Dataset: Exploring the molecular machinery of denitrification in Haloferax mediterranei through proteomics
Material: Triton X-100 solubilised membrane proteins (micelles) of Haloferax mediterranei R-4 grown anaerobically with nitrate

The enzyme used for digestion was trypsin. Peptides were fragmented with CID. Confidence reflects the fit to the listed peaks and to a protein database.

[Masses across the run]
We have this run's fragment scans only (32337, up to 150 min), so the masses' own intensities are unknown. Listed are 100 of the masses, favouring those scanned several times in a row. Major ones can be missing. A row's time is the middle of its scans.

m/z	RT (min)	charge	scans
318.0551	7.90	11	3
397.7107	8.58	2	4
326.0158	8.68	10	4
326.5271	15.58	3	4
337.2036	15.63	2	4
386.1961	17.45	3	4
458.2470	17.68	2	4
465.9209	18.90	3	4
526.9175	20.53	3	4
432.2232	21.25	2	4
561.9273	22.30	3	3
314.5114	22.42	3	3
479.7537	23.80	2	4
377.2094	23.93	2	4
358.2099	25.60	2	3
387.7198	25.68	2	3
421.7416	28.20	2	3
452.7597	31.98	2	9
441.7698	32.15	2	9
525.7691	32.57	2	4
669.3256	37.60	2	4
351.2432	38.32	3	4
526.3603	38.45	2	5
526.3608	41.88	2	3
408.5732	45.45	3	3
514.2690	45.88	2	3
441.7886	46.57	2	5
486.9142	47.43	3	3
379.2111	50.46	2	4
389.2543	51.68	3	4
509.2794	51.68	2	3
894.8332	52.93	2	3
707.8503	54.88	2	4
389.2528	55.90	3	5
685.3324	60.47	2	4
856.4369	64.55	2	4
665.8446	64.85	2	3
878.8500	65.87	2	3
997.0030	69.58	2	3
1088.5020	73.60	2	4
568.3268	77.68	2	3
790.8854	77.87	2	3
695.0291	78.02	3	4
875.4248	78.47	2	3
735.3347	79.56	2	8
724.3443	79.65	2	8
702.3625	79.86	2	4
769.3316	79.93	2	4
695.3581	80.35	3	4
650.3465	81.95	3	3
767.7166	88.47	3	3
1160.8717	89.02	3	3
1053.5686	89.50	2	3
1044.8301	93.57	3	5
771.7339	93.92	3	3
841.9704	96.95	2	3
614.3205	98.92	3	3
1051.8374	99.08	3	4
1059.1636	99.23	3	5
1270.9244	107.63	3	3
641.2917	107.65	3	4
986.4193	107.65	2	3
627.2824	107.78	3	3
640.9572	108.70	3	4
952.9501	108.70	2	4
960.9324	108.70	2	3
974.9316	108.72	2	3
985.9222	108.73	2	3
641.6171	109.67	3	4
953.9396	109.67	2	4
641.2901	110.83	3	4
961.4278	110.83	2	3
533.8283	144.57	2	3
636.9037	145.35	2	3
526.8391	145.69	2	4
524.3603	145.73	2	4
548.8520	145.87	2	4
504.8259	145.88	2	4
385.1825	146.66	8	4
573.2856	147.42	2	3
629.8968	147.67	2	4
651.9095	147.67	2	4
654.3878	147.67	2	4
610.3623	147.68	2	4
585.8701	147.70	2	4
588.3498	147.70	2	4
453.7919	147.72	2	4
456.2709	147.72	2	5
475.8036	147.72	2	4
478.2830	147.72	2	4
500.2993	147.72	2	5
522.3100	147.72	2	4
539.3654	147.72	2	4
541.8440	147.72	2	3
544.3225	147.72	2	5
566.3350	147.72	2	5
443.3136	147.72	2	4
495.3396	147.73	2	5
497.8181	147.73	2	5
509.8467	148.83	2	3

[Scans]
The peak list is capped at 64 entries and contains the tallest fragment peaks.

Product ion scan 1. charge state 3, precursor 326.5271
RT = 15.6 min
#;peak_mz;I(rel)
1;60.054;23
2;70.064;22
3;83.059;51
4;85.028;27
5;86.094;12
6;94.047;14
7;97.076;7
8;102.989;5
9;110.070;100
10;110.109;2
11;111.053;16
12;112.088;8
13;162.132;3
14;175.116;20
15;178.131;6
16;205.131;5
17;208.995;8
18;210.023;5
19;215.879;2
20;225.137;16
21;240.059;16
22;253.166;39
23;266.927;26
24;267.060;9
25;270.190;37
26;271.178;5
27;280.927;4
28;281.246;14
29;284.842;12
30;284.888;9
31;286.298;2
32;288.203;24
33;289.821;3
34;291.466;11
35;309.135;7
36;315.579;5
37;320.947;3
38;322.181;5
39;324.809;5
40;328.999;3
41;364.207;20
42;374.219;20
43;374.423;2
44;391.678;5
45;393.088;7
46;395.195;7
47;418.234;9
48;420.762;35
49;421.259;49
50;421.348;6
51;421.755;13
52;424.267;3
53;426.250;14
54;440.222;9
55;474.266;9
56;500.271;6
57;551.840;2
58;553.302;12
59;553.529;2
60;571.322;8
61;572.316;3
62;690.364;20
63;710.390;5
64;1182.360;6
Peaks accounted for:
- 175.116: y1 +R
- 288.203: y2 +I
- 474.266: y4 +GE
- 571.322: y5 +P
- 364.207: y6^2 +R
- 420.762: y7^2 +L
- 690.364: b6
- 270.190: y2-H2O
- 271.178: y2-NH3
- 553.302: y5-H2O
- 710.390: y6-NH3
- 424.267: int(LRPG)
- 440.222: int(RPGE)
- 70.064: immonium P
- 86.094: immonium L/I
- 110.070: immonium H
- 112.088: immonium R-NH3
Call: HLRPGEIR
Match probability: 0.99
Also possible: nothing close

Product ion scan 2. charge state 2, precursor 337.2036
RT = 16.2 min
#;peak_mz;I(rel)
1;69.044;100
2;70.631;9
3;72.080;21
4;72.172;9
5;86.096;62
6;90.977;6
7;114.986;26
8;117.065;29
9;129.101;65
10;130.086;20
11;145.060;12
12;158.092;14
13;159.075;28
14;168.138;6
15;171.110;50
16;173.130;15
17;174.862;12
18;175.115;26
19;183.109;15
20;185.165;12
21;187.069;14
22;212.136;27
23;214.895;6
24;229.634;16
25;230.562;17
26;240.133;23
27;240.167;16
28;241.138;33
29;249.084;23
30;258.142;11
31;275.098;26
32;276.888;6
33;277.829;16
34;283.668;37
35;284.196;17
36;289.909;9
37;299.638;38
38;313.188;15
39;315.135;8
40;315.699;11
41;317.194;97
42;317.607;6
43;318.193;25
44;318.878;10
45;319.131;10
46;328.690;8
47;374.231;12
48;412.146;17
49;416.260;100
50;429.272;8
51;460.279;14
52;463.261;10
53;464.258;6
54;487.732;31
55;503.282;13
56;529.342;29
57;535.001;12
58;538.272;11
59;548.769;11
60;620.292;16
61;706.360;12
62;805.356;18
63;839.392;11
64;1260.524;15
Peaks accounted for:
- 175.115: y1 +R
- 317.194: y3 +AA
- 416.260: y4 +V
- 529.342: y5 +L
- 145.060: b2 +GS
- 258.142: b3 +L
- 158.092: y1-NH3
- 240.133: b3-H2O
- 117.065: a2
- 328.690: p-NH3^2
- 284.196: int(LVA)
- 72.080: immonium V
- 86.096: immonium L/I
Call: GSLVAAR
Match probability: 0.55
Also possible: nothing close

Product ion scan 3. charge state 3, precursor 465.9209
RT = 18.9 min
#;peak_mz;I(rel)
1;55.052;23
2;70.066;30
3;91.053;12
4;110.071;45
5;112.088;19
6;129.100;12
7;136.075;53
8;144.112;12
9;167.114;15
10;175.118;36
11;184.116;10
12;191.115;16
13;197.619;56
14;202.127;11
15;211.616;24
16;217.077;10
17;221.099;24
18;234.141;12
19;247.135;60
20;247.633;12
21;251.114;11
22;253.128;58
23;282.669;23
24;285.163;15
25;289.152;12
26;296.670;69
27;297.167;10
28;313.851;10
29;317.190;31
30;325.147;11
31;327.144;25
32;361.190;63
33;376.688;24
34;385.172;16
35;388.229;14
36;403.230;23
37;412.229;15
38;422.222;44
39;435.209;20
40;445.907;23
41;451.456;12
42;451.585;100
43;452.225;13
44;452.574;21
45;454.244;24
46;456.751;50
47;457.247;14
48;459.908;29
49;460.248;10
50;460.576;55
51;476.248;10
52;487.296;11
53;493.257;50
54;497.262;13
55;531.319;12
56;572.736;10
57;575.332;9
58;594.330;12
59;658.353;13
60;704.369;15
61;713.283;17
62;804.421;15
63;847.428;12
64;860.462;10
Peaks accounted for:
- 175.118: y1 +R
- 403.230: y3 +LD
- 804.421: y6 +ETK[+43.0058]
- 285.163: b2 +RQ
- 422.222: b3 +H
- 211.616: b3^2
- 493.257: b4 +A
- 247.135: b4^2
- 296.670: b5^2 +V
- 361.190: b6^2 +E
- 497.262: b8^2 +TK[+43.0058]
- 658.353: y5-NH3
- 459.908: p-H2O^3
- 460.248: p-NH3^3
- 110.071: immonium H
- 112.088: immonium R-NH3
Call: RQHAVETK[+43.0058]LDR
Match probability: 0.85
Also possible: nothing close

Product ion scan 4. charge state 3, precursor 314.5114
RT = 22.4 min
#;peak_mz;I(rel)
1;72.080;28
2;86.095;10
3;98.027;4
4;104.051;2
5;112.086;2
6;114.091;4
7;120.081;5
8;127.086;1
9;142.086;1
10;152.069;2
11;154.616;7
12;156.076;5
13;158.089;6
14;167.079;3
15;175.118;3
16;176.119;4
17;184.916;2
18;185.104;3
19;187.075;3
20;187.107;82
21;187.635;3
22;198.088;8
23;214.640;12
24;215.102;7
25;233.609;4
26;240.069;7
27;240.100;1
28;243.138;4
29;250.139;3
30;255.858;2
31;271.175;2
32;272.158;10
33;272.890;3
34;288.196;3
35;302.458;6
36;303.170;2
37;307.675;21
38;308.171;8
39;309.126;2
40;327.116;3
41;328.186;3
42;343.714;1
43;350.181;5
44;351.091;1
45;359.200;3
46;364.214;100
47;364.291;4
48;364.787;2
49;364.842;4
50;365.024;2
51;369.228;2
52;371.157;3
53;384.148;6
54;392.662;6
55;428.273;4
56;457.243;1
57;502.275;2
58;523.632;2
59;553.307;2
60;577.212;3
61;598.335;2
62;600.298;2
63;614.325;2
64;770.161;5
Peaks accounted for:
- 175.118: y1 +R
- 428.273: y3 +RP
- 214.640: y3^2
- 272.158: y4^2 +D
- 307.675: y5^2 +A
- 364.214: y6^2 +L
- 215.102: b2 +DV
- 328.186: b3 +L
- 158.089: y1-NH3
- 187.107: a2
- 72.080: immonium V
- 86.095: immonium L/I
- 112.086: immonium R-NH3
Call: DVLADRPR
Match probability: 0.98
Also possible: nothing close

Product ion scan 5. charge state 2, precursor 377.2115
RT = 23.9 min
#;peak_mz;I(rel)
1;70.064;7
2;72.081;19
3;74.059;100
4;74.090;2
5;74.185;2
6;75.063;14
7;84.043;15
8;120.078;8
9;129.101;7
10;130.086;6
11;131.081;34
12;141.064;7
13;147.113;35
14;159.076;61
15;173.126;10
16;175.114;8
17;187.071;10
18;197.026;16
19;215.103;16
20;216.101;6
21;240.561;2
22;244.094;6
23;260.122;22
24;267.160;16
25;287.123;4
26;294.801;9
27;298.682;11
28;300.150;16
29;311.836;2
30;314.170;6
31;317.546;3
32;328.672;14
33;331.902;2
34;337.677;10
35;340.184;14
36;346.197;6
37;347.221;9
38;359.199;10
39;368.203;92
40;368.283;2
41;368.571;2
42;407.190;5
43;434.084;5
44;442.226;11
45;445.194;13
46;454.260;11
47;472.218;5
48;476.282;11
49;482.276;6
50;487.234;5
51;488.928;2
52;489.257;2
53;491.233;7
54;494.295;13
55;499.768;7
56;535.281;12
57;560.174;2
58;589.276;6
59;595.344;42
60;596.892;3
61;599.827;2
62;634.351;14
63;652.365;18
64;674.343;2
Peaks accounted for:
- 147.113: y1 +K
- 494.295: y4 +FTV
- 595.344: y5 +T
- 652.365: y6 +G
- 159.076: b2 +TG
- 260.122: b3 +T
- 407.190: b4 +F
- 129.101: y1-H2O
- 130.086: y1-NH3
- 476.282: y4-H2O
- 634.351: y6-H2O
- 141.064: b2-H2O
- 74.059: a1
- 131.081: a2
- 368.203: p-H2O^2
- 72.081: immonium V
- 120.078: immonium F
- 75.063: a1+i
Call: TGTFTVK
Match probability: 0.98
Also possible: nothing close

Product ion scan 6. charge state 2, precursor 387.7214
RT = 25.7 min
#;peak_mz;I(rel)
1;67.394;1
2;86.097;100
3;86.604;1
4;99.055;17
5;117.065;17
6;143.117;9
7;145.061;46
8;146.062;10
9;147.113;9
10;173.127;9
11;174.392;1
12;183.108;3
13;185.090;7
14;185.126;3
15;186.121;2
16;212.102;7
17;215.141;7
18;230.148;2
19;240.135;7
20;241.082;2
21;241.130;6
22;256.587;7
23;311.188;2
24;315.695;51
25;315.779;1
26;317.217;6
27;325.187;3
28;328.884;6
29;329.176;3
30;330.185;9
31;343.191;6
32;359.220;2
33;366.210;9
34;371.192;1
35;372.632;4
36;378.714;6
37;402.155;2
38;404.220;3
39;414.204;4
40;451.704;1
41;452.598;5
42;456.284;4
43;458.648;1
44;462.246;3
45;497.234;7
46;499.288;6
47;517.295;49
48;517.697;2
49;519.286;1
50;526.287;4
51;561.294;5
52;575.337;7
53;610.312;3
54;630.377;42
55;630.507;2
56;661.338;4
Peaks accounted for:
- 147.113: y1 +K
- 317.217: y3 +GL
- 517.295: y5 +EA
- 630.377: y6 +I
- 315.695: y6^2
- 145.061: b2 +GS
- 186.121: y4-NH3^2
- 499.288: y5-H2O
- 240.135: b3-H2O
- 497.234: b6-H2O
- 610.312: b7-H2O
- 117.065: a2
- 230.148: a3
- 378.714: p-H2O^2
- 371.192: int(IEAG)
- 86.097: immonium L/I
- 146.062: b2+i
Call: GSIEAGLK
Match probability: 0.80
Also possible: nothing close

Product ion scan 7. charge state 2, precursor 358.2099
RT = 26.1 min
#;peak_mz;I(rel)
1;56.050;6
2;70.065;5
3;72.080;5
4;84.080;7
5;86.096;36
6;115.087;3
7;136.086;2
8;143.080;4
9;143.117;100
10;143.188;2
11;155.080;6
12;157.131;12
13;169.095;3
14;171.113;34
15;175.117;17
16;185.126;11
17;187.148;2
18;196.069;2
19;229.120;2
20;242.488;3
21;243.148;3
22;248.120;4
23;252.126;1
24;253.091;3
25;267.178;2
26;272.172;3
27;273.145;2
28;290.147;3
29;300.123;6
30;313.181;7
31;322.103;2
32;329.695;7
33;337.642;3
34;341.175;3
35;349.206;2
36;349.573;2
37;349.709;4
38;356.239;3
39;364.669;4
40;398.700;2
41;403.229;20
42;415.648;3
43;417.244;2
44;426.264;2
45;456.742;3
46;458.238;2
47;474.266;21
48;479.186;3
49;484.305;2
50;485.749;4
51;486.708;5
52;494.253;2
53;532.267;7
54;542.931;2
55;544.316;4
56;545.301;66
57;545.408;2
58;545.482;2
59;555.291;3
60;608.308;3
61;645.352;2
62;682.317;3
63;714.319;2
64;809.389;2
Peaks accounted for:
- 175.117: y1 +R
- 290.147: y2 +D
- 403.229: y3 +I
- 474.266: y4 +A
- 545.301: y5 +A
- 329.695: y6^2 +L
- 171.113: b2 +GL
- 313.181: b4 +AA
- 426.264: b5 +I
- 229.120: y4-NH3^2
- 143.117: a2
- 349.206: p-H2O^2
- 115.087: int(AA-CO)
- 143.080: int(AA)
- 157.131: int(LA-CO)
- 185.126: int(LA)
- 86.096: immonium L/I
Call: GLAAIDR
Match probability: 0.99
Also possible: nothing close

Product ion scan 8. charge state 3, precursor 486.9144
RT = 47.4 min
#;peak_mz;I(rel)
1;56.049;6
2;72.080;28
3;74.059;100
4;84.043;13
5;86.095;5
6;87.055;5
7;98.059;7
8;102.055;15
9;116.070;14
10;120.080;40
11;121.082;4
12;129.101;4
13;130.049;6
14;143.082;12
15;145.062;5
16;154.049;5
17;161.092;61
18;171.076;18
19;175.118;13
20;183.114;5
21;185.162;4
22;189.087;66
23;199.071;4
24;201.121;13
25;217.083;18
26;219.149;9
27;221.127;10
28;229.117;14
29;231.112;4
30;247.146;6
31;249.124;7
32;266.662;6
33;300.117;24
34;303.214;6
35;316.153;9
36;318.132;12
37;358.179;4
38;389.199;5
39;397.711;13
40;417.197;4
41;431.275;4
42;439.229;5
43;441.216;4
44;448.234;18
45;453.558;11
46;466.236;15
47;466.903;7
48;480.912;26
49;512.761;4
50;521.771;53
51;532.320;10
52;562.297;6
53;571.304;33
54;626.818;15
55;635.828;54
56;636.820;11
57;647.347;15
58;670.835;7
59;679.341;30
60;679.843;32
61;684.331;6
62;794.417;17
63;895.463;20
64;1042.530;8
Peaks accounted for:
- 175.118: y1 +R
- 303.214: y2 +K
- 431.275: y3 +Q
- 532.320: y4 +T
- 266.662: y4^2
- 647.347: y5 +D
- 794.417: y6 +F
- 397.711: y6^2
- 895.463: y7 +T
- 448.234: y7^2
- 1042.530: y8 +F
- 521.771: y8^2
- 571.304: y9^2 +V
- 635.828: y10^2 +E
- 679.341: y11^2 +S
- 189.087: b2 +TS
- 318.132: b3 +E
- 417.197: b4 +V
- 389.199: y6-NH3^2
- 439.229: y7-H2O^2
- 512.761: y8-H2O^2
- 562.297: y9-H2O^2
- 626.818: y10-H2O^2
- 670.835: y11-NH3^2
- 171.076: b2-H2O
- 300.117: b3-H2O
- 74.059: a1
- 161.092: a2
- 480.912: p-H2O^3
- 199.071: int(SE-H2O)
- 201.121: int(EV-CO)
- 217.083: int(SE)
- 219.149: int(VF-CO)
- 221.127: int(FT-CO)
- 229.117: int(EV)
- 231.112: int(FT-H2O)
- 247.146: int(VF)
- 249.124: int(FT)
- 72.080: immonium V
- 84.043: immonium E-H2O
- 102.055: immonium E
- 120.080: immonium F
- 121.082: immonium F+i
- 679.843: y11^2+i
Call: TSEVFTFDTQKR
Match probability: 0.99
Also possible: nothing close

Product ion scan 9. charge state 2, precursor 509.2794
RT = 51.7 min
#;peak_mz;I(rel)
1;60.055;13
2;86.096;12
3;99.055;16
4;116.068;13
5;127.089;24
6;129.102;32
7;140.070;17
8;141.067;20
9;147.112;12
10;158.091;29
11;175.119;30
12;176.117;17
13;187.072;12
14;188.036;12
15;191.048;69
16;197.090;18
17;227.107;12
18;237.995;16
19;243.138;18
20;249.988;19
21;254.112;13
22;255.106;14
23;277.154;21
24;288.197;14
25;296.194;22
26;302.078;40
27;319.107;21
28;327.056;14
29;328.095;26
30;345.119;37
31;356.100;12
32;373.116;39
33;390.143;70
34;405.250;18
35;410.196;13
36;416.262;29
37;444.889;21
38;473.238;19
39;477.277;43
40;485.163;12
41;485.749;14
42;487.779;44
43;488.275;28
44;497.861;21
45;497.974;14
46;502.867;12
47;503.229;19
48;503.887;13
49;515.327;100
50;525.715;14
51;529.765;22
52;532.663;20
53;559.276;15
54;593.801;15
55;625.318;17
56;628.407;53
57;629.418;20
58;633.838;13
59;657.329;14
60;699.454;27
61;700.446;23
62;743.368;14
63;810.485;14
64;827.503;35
Peaks accounted for:
- 175.119: y1 +R
- 288.197: y2 +L
- 416.262: y3 +Q
- 515.327: y4 +V
- 628.407: y5 +I
- 699.454: y6 +A
- 827.503: y7 +Q
- 191.048: b1 +[+43.0058]-M[+15.9949]
- 319.107: b2 +Q
- 390.143: b3 +A
- 503.229: b4 +I
- 158.091: y1-NH3
- 810.485: y7-NH3
- 255.106: b2-CH4SO
- 302.078: b2-NH3
- 373.116: b3-NH3
- 477.277: p-CH4SO^2
- 86.096: immonium L/I
Call: [+43.0058]-M[+15.9949]QAIVQLR
Match probability: 0.90
Also possible: nothing close

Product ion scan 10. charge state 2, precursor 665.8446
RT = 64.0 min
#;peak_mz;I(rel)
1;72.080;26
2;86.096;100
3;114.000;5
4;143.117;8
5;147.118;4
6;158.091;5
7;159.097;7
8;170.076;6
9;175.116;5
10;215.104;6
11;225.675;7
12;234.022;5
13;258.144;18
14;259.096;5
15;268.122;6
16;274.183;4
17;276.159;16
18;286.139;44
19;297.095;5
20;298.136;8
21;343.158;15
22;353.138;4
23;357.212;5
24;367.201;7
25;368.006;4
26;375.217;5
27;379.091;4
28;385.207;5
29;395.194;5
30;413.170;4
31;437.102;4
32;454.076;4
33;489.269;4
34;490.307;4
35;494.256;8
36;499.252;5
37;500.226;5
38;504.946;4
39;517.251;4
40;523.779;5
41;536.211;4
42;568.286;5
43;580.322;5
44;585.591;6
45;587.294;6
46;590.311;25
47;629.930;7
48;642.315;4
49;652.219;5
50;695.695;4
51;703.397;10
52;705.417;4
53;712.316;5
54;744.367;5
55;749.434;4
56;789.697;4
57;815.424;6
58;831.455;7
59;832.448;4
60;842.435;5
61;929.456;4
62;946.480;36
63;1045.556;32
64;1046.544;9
Peaks accounted for:
- 276.159: y2 +EK
- 375.217: y3 +V
- 489.269: y5 +GG
- 590.311: y6 +T
- 703.397: y7 +L
- 831.455: y8 +Q
- 946.480: y9 +D
- 1045.556: y10 +V
- 286.139: b3 +DGI
- 385.207: b4 +V
- 500.226: b5 +D
- 842.435: b8 +QLT
- 357.212: y3-H2O
- 929.456: y9-NH3
- 367.201: b4-H2O
- 258.144: a3
- 215.104: int(VD)
- 343.158: int(VDQ)
- 72.080: immonium V
- 86.096: immonium L/I
Call: DGIVDQLTGGVEK
Match probability: 0.99
Also possible: nothing close

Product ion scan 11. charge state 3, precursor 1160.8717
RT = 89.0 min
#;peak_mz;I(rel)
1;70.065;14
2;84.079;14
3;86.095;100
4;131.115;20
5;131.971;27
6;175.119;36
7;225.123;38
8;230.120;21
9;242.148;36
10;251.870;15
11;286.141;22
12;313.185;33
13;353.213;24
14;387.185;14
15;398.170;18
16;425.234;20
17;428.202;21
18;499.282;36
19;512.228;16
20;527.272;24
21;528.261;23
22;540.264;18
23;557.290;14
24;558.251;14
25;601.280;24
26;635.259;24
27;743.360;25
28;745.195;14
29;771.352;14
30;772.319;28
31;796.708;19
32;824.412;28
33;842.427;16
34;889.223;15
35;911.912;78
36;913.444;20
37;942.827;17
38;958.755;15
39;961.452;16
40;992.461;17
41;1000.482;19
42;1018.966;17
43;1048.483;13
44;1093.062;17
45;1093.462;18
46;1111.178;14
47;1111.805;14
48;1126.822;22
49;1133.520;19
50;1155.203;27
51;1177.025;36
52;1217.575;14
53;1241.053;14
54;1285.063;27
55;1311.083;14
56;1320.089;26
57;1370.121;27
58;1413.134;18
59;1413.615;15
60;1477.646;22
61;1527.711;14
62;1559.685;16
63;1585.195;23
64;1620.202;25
Peaks accounted for:
- 175.119: y1 +R
- 635.259: y5
- 772.319: y6 +H
- 911.912: y15^2
- 961.452: y16^2 +V
- 1018.966: y17^2 +D
- 1241.053: y21^2
- 1320.089: y23^2 +AS
- 1413.134: y25^2 +SV
- 1477.646: y26^2 +E
- 1620.202: y29^2 +ADV
- 242.148: b2 +LQ
- 313.185: b3 +A
- 527.272: b5 +DV
- 743.360: b7 +ES
- 842.427: b8 +V
- 1000.482: b10 +AS
- 1559.685: b15
- 1311.083: y23-H2O^2
- 225.123: b2-NH3
- 824.412: b8-H2O
- 499.282: a5
- 1155.203: p-NH3^3
- 387.185: int(ESVA)
- 425.234: int(LDVP)
- 70.065: immonium P
- 86.095: immonium L/I
Call: LQADVESVASESDLDVPDLSVYYNVHTDEDR
Match probability: 0.90
Also possible: nothing close

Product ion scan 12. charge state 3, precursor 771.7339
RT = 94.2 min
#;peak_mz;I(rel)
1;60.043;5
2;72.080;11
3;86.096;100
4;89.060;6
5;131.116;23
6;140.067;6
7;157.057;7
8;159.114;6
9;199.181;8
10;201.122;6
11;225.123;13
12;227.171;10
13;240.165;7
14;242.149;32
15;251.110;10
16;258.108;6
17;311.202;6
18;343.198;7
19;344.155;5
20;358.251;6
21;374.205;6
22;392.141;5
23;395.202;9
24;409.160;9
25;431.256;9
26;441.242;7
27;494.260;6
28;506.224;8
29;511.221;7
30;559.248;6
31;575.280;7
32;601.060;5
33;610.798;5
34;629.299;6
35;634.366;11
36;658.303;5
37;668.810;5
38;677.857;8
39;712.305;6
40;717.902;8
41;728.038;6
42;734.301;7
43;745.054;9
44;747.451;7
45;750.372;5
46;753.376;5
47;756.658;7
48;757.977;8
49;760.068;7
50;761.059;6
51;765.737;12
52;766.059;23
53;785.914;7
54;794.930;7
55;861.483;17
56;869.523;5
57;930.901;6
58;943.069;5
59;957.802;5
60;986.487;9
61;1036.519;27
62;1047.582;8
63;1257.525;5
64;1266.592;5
Peaks accounted for:
- 634.366: y5
- 747.451: y6 +L
- 861.483: y7 +N
- 431.256: y7^2
- 1047.582: y9 +SV
- 785.914: y14^2
- 1036.519: y19^2
- 242.149: b2 +IQ
- 343.198: b3 +T
- 1266.592: b12
- 225.123: b2-NH3
- 668.810: b13-NH3^2
- 765.737: p-H2O^3
- 766.059: p-NH3^3
- 201.122: int(IS)
- 72.080: immonium V
- 86.096: immonium L/I
Call: IQTDADVHGDTISVNLQALFR
Match probability: 0.90
Also possible: nothing close

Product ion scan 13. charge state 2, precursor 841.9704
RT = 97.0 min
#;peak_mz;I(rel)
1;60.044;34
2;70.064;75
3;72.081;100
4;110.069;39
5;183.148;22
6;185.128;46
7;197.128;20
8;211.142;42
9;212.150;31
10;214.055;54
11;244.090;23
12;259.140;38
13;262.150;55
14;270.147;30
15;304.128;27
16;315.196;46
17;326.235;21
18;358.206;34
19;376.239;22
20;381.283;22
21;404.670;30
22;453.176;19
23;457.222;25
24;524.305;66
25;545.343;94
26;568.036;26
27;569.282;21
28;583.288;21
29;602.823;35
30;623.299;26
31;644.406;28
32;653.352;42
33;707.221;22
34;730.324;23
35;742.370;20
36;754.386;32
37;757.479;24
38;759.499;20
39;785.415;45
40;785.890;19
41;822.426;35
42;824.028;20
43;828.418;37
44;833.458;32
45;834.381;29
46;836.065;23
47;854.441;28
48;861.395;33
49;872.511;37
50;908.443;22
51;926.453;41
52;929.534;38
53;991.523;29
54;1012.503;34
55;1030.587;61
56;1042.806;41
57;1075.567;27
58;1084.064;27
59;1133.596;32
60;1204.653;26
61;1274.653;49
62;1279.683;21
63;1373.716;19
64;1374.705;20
Peaks accounted for:
- 262.150: y2 +SR
- 545.343: y5 +GLI
- 644.406: y6 +V
- 757.479: y7 +L
- 872.511: y8 +D
- 929.534: y9 +G
- 1030.587: y10 +T
- 1274.653: y12 +DE
- 1373.716: y13 +V
- 785.415: y15^2 +PV
- 211.142: b2 +LP
- 524.305: b5 +VVD
- 653.352: b6 +E
- 754.386: b7 +T
- 926.453: b9 +GD
- 358.206: y3-NH3
- 908.443: b9-H2O
- 183.148: a2
- 833.458: p-NH3^2
- 197.128: int(PV)
- 60.044: immonium S
- 70.064: immonium P
- 72.081: immonium V
Call: LPVVDETGDLVGLISR
Match probability: 0.99
Also possible: nothing close

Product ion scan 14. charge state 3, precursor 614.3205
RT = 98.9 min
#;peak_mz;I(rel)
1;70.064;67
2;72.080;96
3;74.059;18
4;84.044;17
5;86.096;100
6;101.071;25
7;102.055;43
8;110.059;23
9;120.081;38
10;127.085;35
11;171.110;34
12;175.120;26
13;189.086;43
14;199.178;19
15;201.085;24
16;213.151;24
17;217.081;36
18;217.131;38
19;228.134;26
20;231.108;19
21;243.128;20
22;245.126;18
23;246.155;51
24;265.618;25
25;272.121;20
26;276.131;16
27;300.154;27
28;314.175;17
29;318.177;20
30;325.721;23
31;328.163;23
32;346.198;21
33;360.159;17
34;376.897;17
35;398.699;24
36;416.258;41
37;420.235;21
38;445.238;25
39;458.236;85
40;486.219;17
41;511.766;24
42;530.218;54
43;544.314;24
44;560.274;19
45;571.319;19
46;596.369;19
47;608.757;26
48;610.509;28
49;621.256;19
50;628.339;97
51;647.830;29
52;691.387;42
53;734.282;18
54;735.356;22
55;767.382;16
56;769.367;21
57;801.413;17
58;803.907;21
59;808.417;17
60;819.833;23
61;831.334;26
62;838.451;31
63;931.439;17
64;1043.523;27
Peaks accounted for:
- 175.120: y1 +R
- 246.155: y2 +A
- 458.236: y4 +PD
- 571.319: y5 +I
- 628.339: y6 +G
- 691.387: y13^2
- 1043.523: b10
- 228.134: int(AVG)
- 300.154: int(EAV)
- 70.064: immonium P
- 72.080: immonium V
- 74.059: immonium T
- 84.044: immonium E-H2O
- 86.096: immonium L/I
- 102.055: immonium E
Call: ATSEAVELLEAVGIPDAR
Match probability: 0.90
Also possible: nothing close

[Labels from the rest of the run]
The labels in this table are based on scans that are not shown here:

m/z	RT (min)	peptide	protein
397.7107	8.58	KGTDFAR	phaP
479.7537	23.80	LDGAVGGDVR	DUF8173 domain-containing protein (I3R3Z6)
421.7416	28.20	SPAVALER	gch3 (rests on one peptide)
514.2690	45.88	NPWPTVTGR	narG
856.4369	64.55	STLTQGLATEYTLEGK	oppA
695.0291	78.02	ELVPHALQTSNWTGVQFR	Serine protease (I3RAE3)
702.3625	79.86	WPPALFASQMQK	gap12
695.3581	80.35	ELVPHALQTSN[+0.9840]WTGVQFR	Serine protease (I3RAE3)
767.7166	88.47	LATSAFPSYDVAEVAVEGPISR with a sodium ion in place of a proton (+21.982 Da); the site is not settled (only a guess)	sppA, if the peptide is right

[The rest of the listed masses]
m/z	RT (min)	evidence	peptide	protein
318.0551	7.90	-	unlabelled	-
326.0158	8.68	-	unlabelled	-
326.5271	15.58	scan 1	HLRPGEIR	gnaD
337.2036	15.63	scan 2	GSLVAAR (uncertain)	Actin-like protein N-terminal domain-containing protein (I3R6E5), if the peptide is right
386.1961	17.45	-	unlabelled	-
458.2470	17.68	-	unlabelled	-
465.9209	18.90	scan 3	RQHAVETK[+43.0058]LDR	phaE
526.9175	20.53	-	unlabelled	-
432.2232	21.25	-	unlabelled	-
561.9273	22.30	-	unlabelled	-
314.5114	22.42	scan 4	DVLADRPR	Heme-binding protein (I3R5Y9)
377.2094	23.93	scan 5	TGTFTVK	rps4E
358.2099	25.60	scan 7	GLAAIDR	spoVK
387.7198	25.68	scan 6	GSIEAGLK (uncertain)	nuoN, if the peptide is right
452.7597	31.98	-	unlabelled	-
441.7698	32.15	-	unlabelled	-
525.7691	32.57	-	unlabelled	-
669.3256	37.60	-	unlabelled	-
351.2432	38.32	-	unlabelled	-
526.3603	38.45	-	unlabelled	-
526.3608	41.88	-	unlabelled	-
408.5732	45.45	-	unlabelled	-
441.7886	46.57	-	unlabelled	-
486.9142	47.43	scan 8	TSEVFTFDTQKR	PGF-CTERM sorting domain-containing protein (I3R7D4)
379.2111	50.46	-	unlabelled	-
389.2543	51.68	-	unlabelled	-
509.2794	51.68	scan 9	[+43.0058]-M[+15.9949]QAIVQLR	rpl30P
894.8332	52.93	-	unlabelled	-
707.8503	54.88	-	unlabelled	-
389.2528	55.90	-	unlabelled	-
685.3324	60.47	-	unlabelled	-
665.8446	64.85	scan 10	DGIVDQLTGGVEK	pdhD
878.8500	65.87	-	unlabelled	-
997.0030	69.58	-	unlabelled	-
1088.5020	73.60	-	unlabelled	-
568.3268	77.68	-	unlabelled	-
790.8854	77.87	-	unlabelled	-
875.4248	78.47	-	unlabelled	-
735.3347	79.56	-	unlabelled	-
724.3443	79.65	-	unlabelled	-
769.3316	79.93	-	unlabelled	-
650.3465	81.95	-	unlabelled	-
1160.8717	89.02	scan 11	LQADVESVASESDLDVPDLSVYYNVHTDEDR	Serine protease (I3RAE3)
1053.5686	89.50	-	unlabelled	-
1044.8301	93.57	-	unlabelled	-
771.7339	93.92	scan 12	IQTDADVHGDTISVNLQALFR	Uncharacterized protein (I3R9Z8)
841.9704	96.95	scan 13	LPVVDETGDLVGLISR	Zinc metalloprotease (M0J0Q4)
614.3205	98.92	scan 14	ATSEAVELLEAVGIPDAR	oppD2
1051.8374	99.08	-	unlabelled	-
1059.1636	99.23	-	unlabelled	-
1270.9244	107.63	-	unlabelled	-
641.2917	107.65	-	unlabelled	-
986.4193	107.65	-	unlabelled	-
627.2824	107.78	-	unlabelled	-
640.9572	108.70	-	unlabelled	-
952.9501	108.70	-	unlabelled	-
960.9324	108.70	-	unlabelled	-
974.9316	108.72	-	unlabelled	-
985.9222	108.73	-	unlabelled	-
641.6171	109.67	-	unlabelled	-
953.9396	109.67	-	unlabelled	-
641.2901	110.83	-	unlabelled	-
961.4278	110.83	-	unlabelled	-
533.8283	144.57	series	likely a PEG-type polymer or detergent, in a series 44.026 Da apart in neutral mass	-
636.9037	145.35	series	likely a PEG-type polymer or detergent, in a series 44.026 Da apart in neutral mass	-
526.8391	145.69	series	likely a PEG-type polymer or detergent, in a series 44.026 Da apart in neutral mass	-
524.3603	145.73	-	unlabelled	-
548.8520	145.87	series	likely a PEG-type polymer or detergent, in a series 44.026 Da apart in neutral mass	-
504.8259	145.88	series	likely a PEG-type polymer or detergent, in a series 44.026 Da apart in neutral mass	-
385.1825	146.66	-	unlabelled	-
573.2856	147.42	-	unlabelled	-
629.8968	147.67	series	likely a PEG-type polymer or detergent, in a series 44.026 Da apart in neutral mass	-
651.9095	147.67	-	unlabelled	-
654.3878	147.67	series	likely a PEG-type polymer or detergent, in a series 44.026 Da apart in neutral mass	-
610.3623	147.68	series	likely a PEG-type polymer or detergent, in a series 44.026 Da apart in neutral mass	-
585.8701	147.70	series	likely a PEG-type polymer or detergent, in a series 44.026 Da apart in neutral mass	-
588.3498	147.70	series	likely a PEG-type polymer or detergent, in a series 44.026 Da apart in neutral mass	-
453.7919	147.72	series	likely a PEG-type polymer or detergent, in a series 44.026 Da apart in neutral mass	-
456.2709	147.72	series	likely a PEG-type polymer or detergent, in a series 44.026 Da apart in neutral mass	-
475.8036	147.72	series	likely a PEG-type polymer or detergent, in a series 44.026 Da apart in neutral mass	-
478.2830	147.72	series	likely a PEG-type polymer or detergent, in a series 44.026 Da apart in neutral mass	-
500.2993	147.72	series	likely a PEG-type polymer or detergent, in a series 44.026 Da apart in neutral mass	-
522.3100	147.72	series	likely a PEG-type polymer or detergent, in a series 44.026 Da apart in neutral mass	-
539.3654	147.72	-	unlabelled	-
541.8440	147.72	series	likely a PEG-type polymer or detergent, in a series 44.026 Da apart in neutral mass	-
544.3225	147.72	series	likely a PEG-type polymer or detergent, in a series 44.026 Da apart in neutral mass	-
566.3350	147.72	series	likely a PEG-type polymer or detergent, in a series 44.026 Da apart in neutral mass	-
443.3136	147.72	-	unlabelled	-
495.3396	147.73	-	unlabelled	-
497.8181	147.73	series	likely a PEG-type polymer or detergent, in a series 44.026 Da apart in neutral mass	-
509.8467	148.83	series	likely a PEG-type polymer or detergent, in a series 44.026 Da apart in neutral mass	-

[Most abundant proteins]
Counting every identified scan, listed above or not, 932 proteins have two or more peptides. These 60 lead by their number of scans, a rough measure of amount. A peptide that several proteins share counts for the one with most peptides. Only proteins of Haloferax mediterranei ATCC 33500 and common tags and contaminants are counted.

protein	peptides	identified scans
Phosphoesterase (hflC, I3R2N0)	44	153
Nitrous-oxide reductase (nosZ, I3R9L6)	62	146
PHA granule-associated protein PhaP (phaP, I3R9Z2)	23	135
Serine protease (HFX_6076, I3RAE3)	36	102
NADH dehydrogenase, subunit CD (Ubiquinone) (nuoCD, I3R386)	41	95
A-type ATP synthase subunit A (atpA, I3R1D1)	36	92
ABC transporter substrate-binding protein (dppA, I3R0P6)	38	87
succinate dehydrogenase (sdhA, I3R8D5)	36	83
Extracellular solute-binding protein (rbsB-2, I3R826)	33	82
A-type ATP synthase subunit B (atpB, I3R1D2)	29	81
Poly(3-hydroxyalkanoate) polymerase subunit PhaE (phaE, I3R9Z3)	21	81
Poly(3-hydroxyalkanoate) polymerase subunit PhaC (phaC, I3R9Z4)	34	78
Thermosome, beta subunit (thsB, I3R1P8)	37	77
Elongation factor 1-alpha (tef1A, I3R1H3)	32	77
Dimethyl sulfoxide reductase (dmsA, I3R6N6)	45	70
Uncharacterized protein (HFX_2220, I3R6P9)	31	69
Large ribosomal subunit protein uL3 (rplC, I3R7Q9)	27	69
CBS domain-containing protein (cbs, I3R769)	28	68
PGF-CTERM sorting domain-containing protein (HFX_2459, I3R7D4)	22	68
Dimethylsulfoxide reductase (dmsA, I3R6N8)	41	67
Keratin, type II cytoskeletal 1 (KRT1, P04264, Homo sapiens), a common contaminant	37	67
ABC transporter (HFX_1477, I3R4M5)	35	65
ABC transporter substrate-binding protein (oppA, I3R270)	23	65
Copper-containing nitrite reductase (aniA, I3R6L2)	19	64
Elongation factor 2 (tef2, I3R1H0)	35	55
A-type ATP synthase subunit I (atpI, I3R1C6)	30	55
Uncharacterized protein (HFX_6074, I3RAE1)	20	54
AAA family ATPase (aaa, I3R764)	41	53
Dipeptide/oligopeptide/nickel ABC transporter periplasmic substrate-binding protein (C439_05115, M0J317)	38	53
A-type ATP synthase subunit C (atpC, I3R1C9)	28	51
ABC transporter substrate-binding protein (BM92_18060, A0A059TYS0)	28	50
HEAT repeat domain-containing protein (HFX_1018, I3R3C6)	25	50
Succinate dehydrogenase (sdhB, I3R8D6)	24	50
Small ribosomal subunit protein eS1 (rps3AR, I3R3R3)	23	48
A-type ATP synthase subunit E (atpE, I3R1C8)	18	48
Cytochrome B (norB, I3R6L7)	21	47
Keratin, type I cytoskeletal 10 (KRT10, P13645, Homo sapiens), a common contaminant	31	45
Thermosome subunit (E6P09_06720, A0A4P8P7U9)	24	45
Membrane protein (aniA, I3R6M2)	23	45
NADH dehydrogenase (nuoB, I3R385)	19	45
Thermosome, alpha subunit (thsA, I3R0X3)	25	44
Large ribosomal subunit protein uL4 (rpl4LP, I3R7Q8)	19	44
Small ribosomal subunit protein eS19 (rps19R, I3R5X7)	19	42
Large ribosomal subunit protein uL30 (rpl30P, I3R7N8)	15	42
Abhydrolase domain-containing 18 (HFX_1776, I3R5H1)	28	41
Poly(3-hydroxyalkanoate) granule-associated 12 kDa protein (gap12, I3R9Z1)	13	41
FAD-dependent oxidoreductase (fixC, I3R5W1)	23	40
Phosphonate ABC transporter, periplasmic phosphonate-binding protein (phnD1, I3R6I7)	22	40
A-type ATP synthase subunit D (atpD, I3R1D4)	25	39
Small ribosomal subunit protein uS5 (rpsE, I3R7N9)	21	39
Small ribosomal subunit protein uS7 (rps7, I3R1G8)	21	39
Large ribosomal subunit protein uL1 (rpl1P, I3R885)	19	39
Uncharacterized protein (HFX_5081, I3R9K6)	14	39
Aldehyde dehydrogenase (putA, I3R3V2)	24	38
Respiratory nitrate reductase subunit alpha (narG, I3R9M9)	31	37
Small ribosomal subunit protein uS4 (rpsD, I3R8A8)	14	37
C4-dicarboxylate ABC transporter substrate-binding protein (imp, I3R8S8)	13	37
Adhesin (znuA, I3R775)	22	36
NAD(P)/FAD-dependent oxidoreductase (ndh, I3R533)	20	36
Uncharacterized protein (HFX_5226, I3R9Z8)	12	36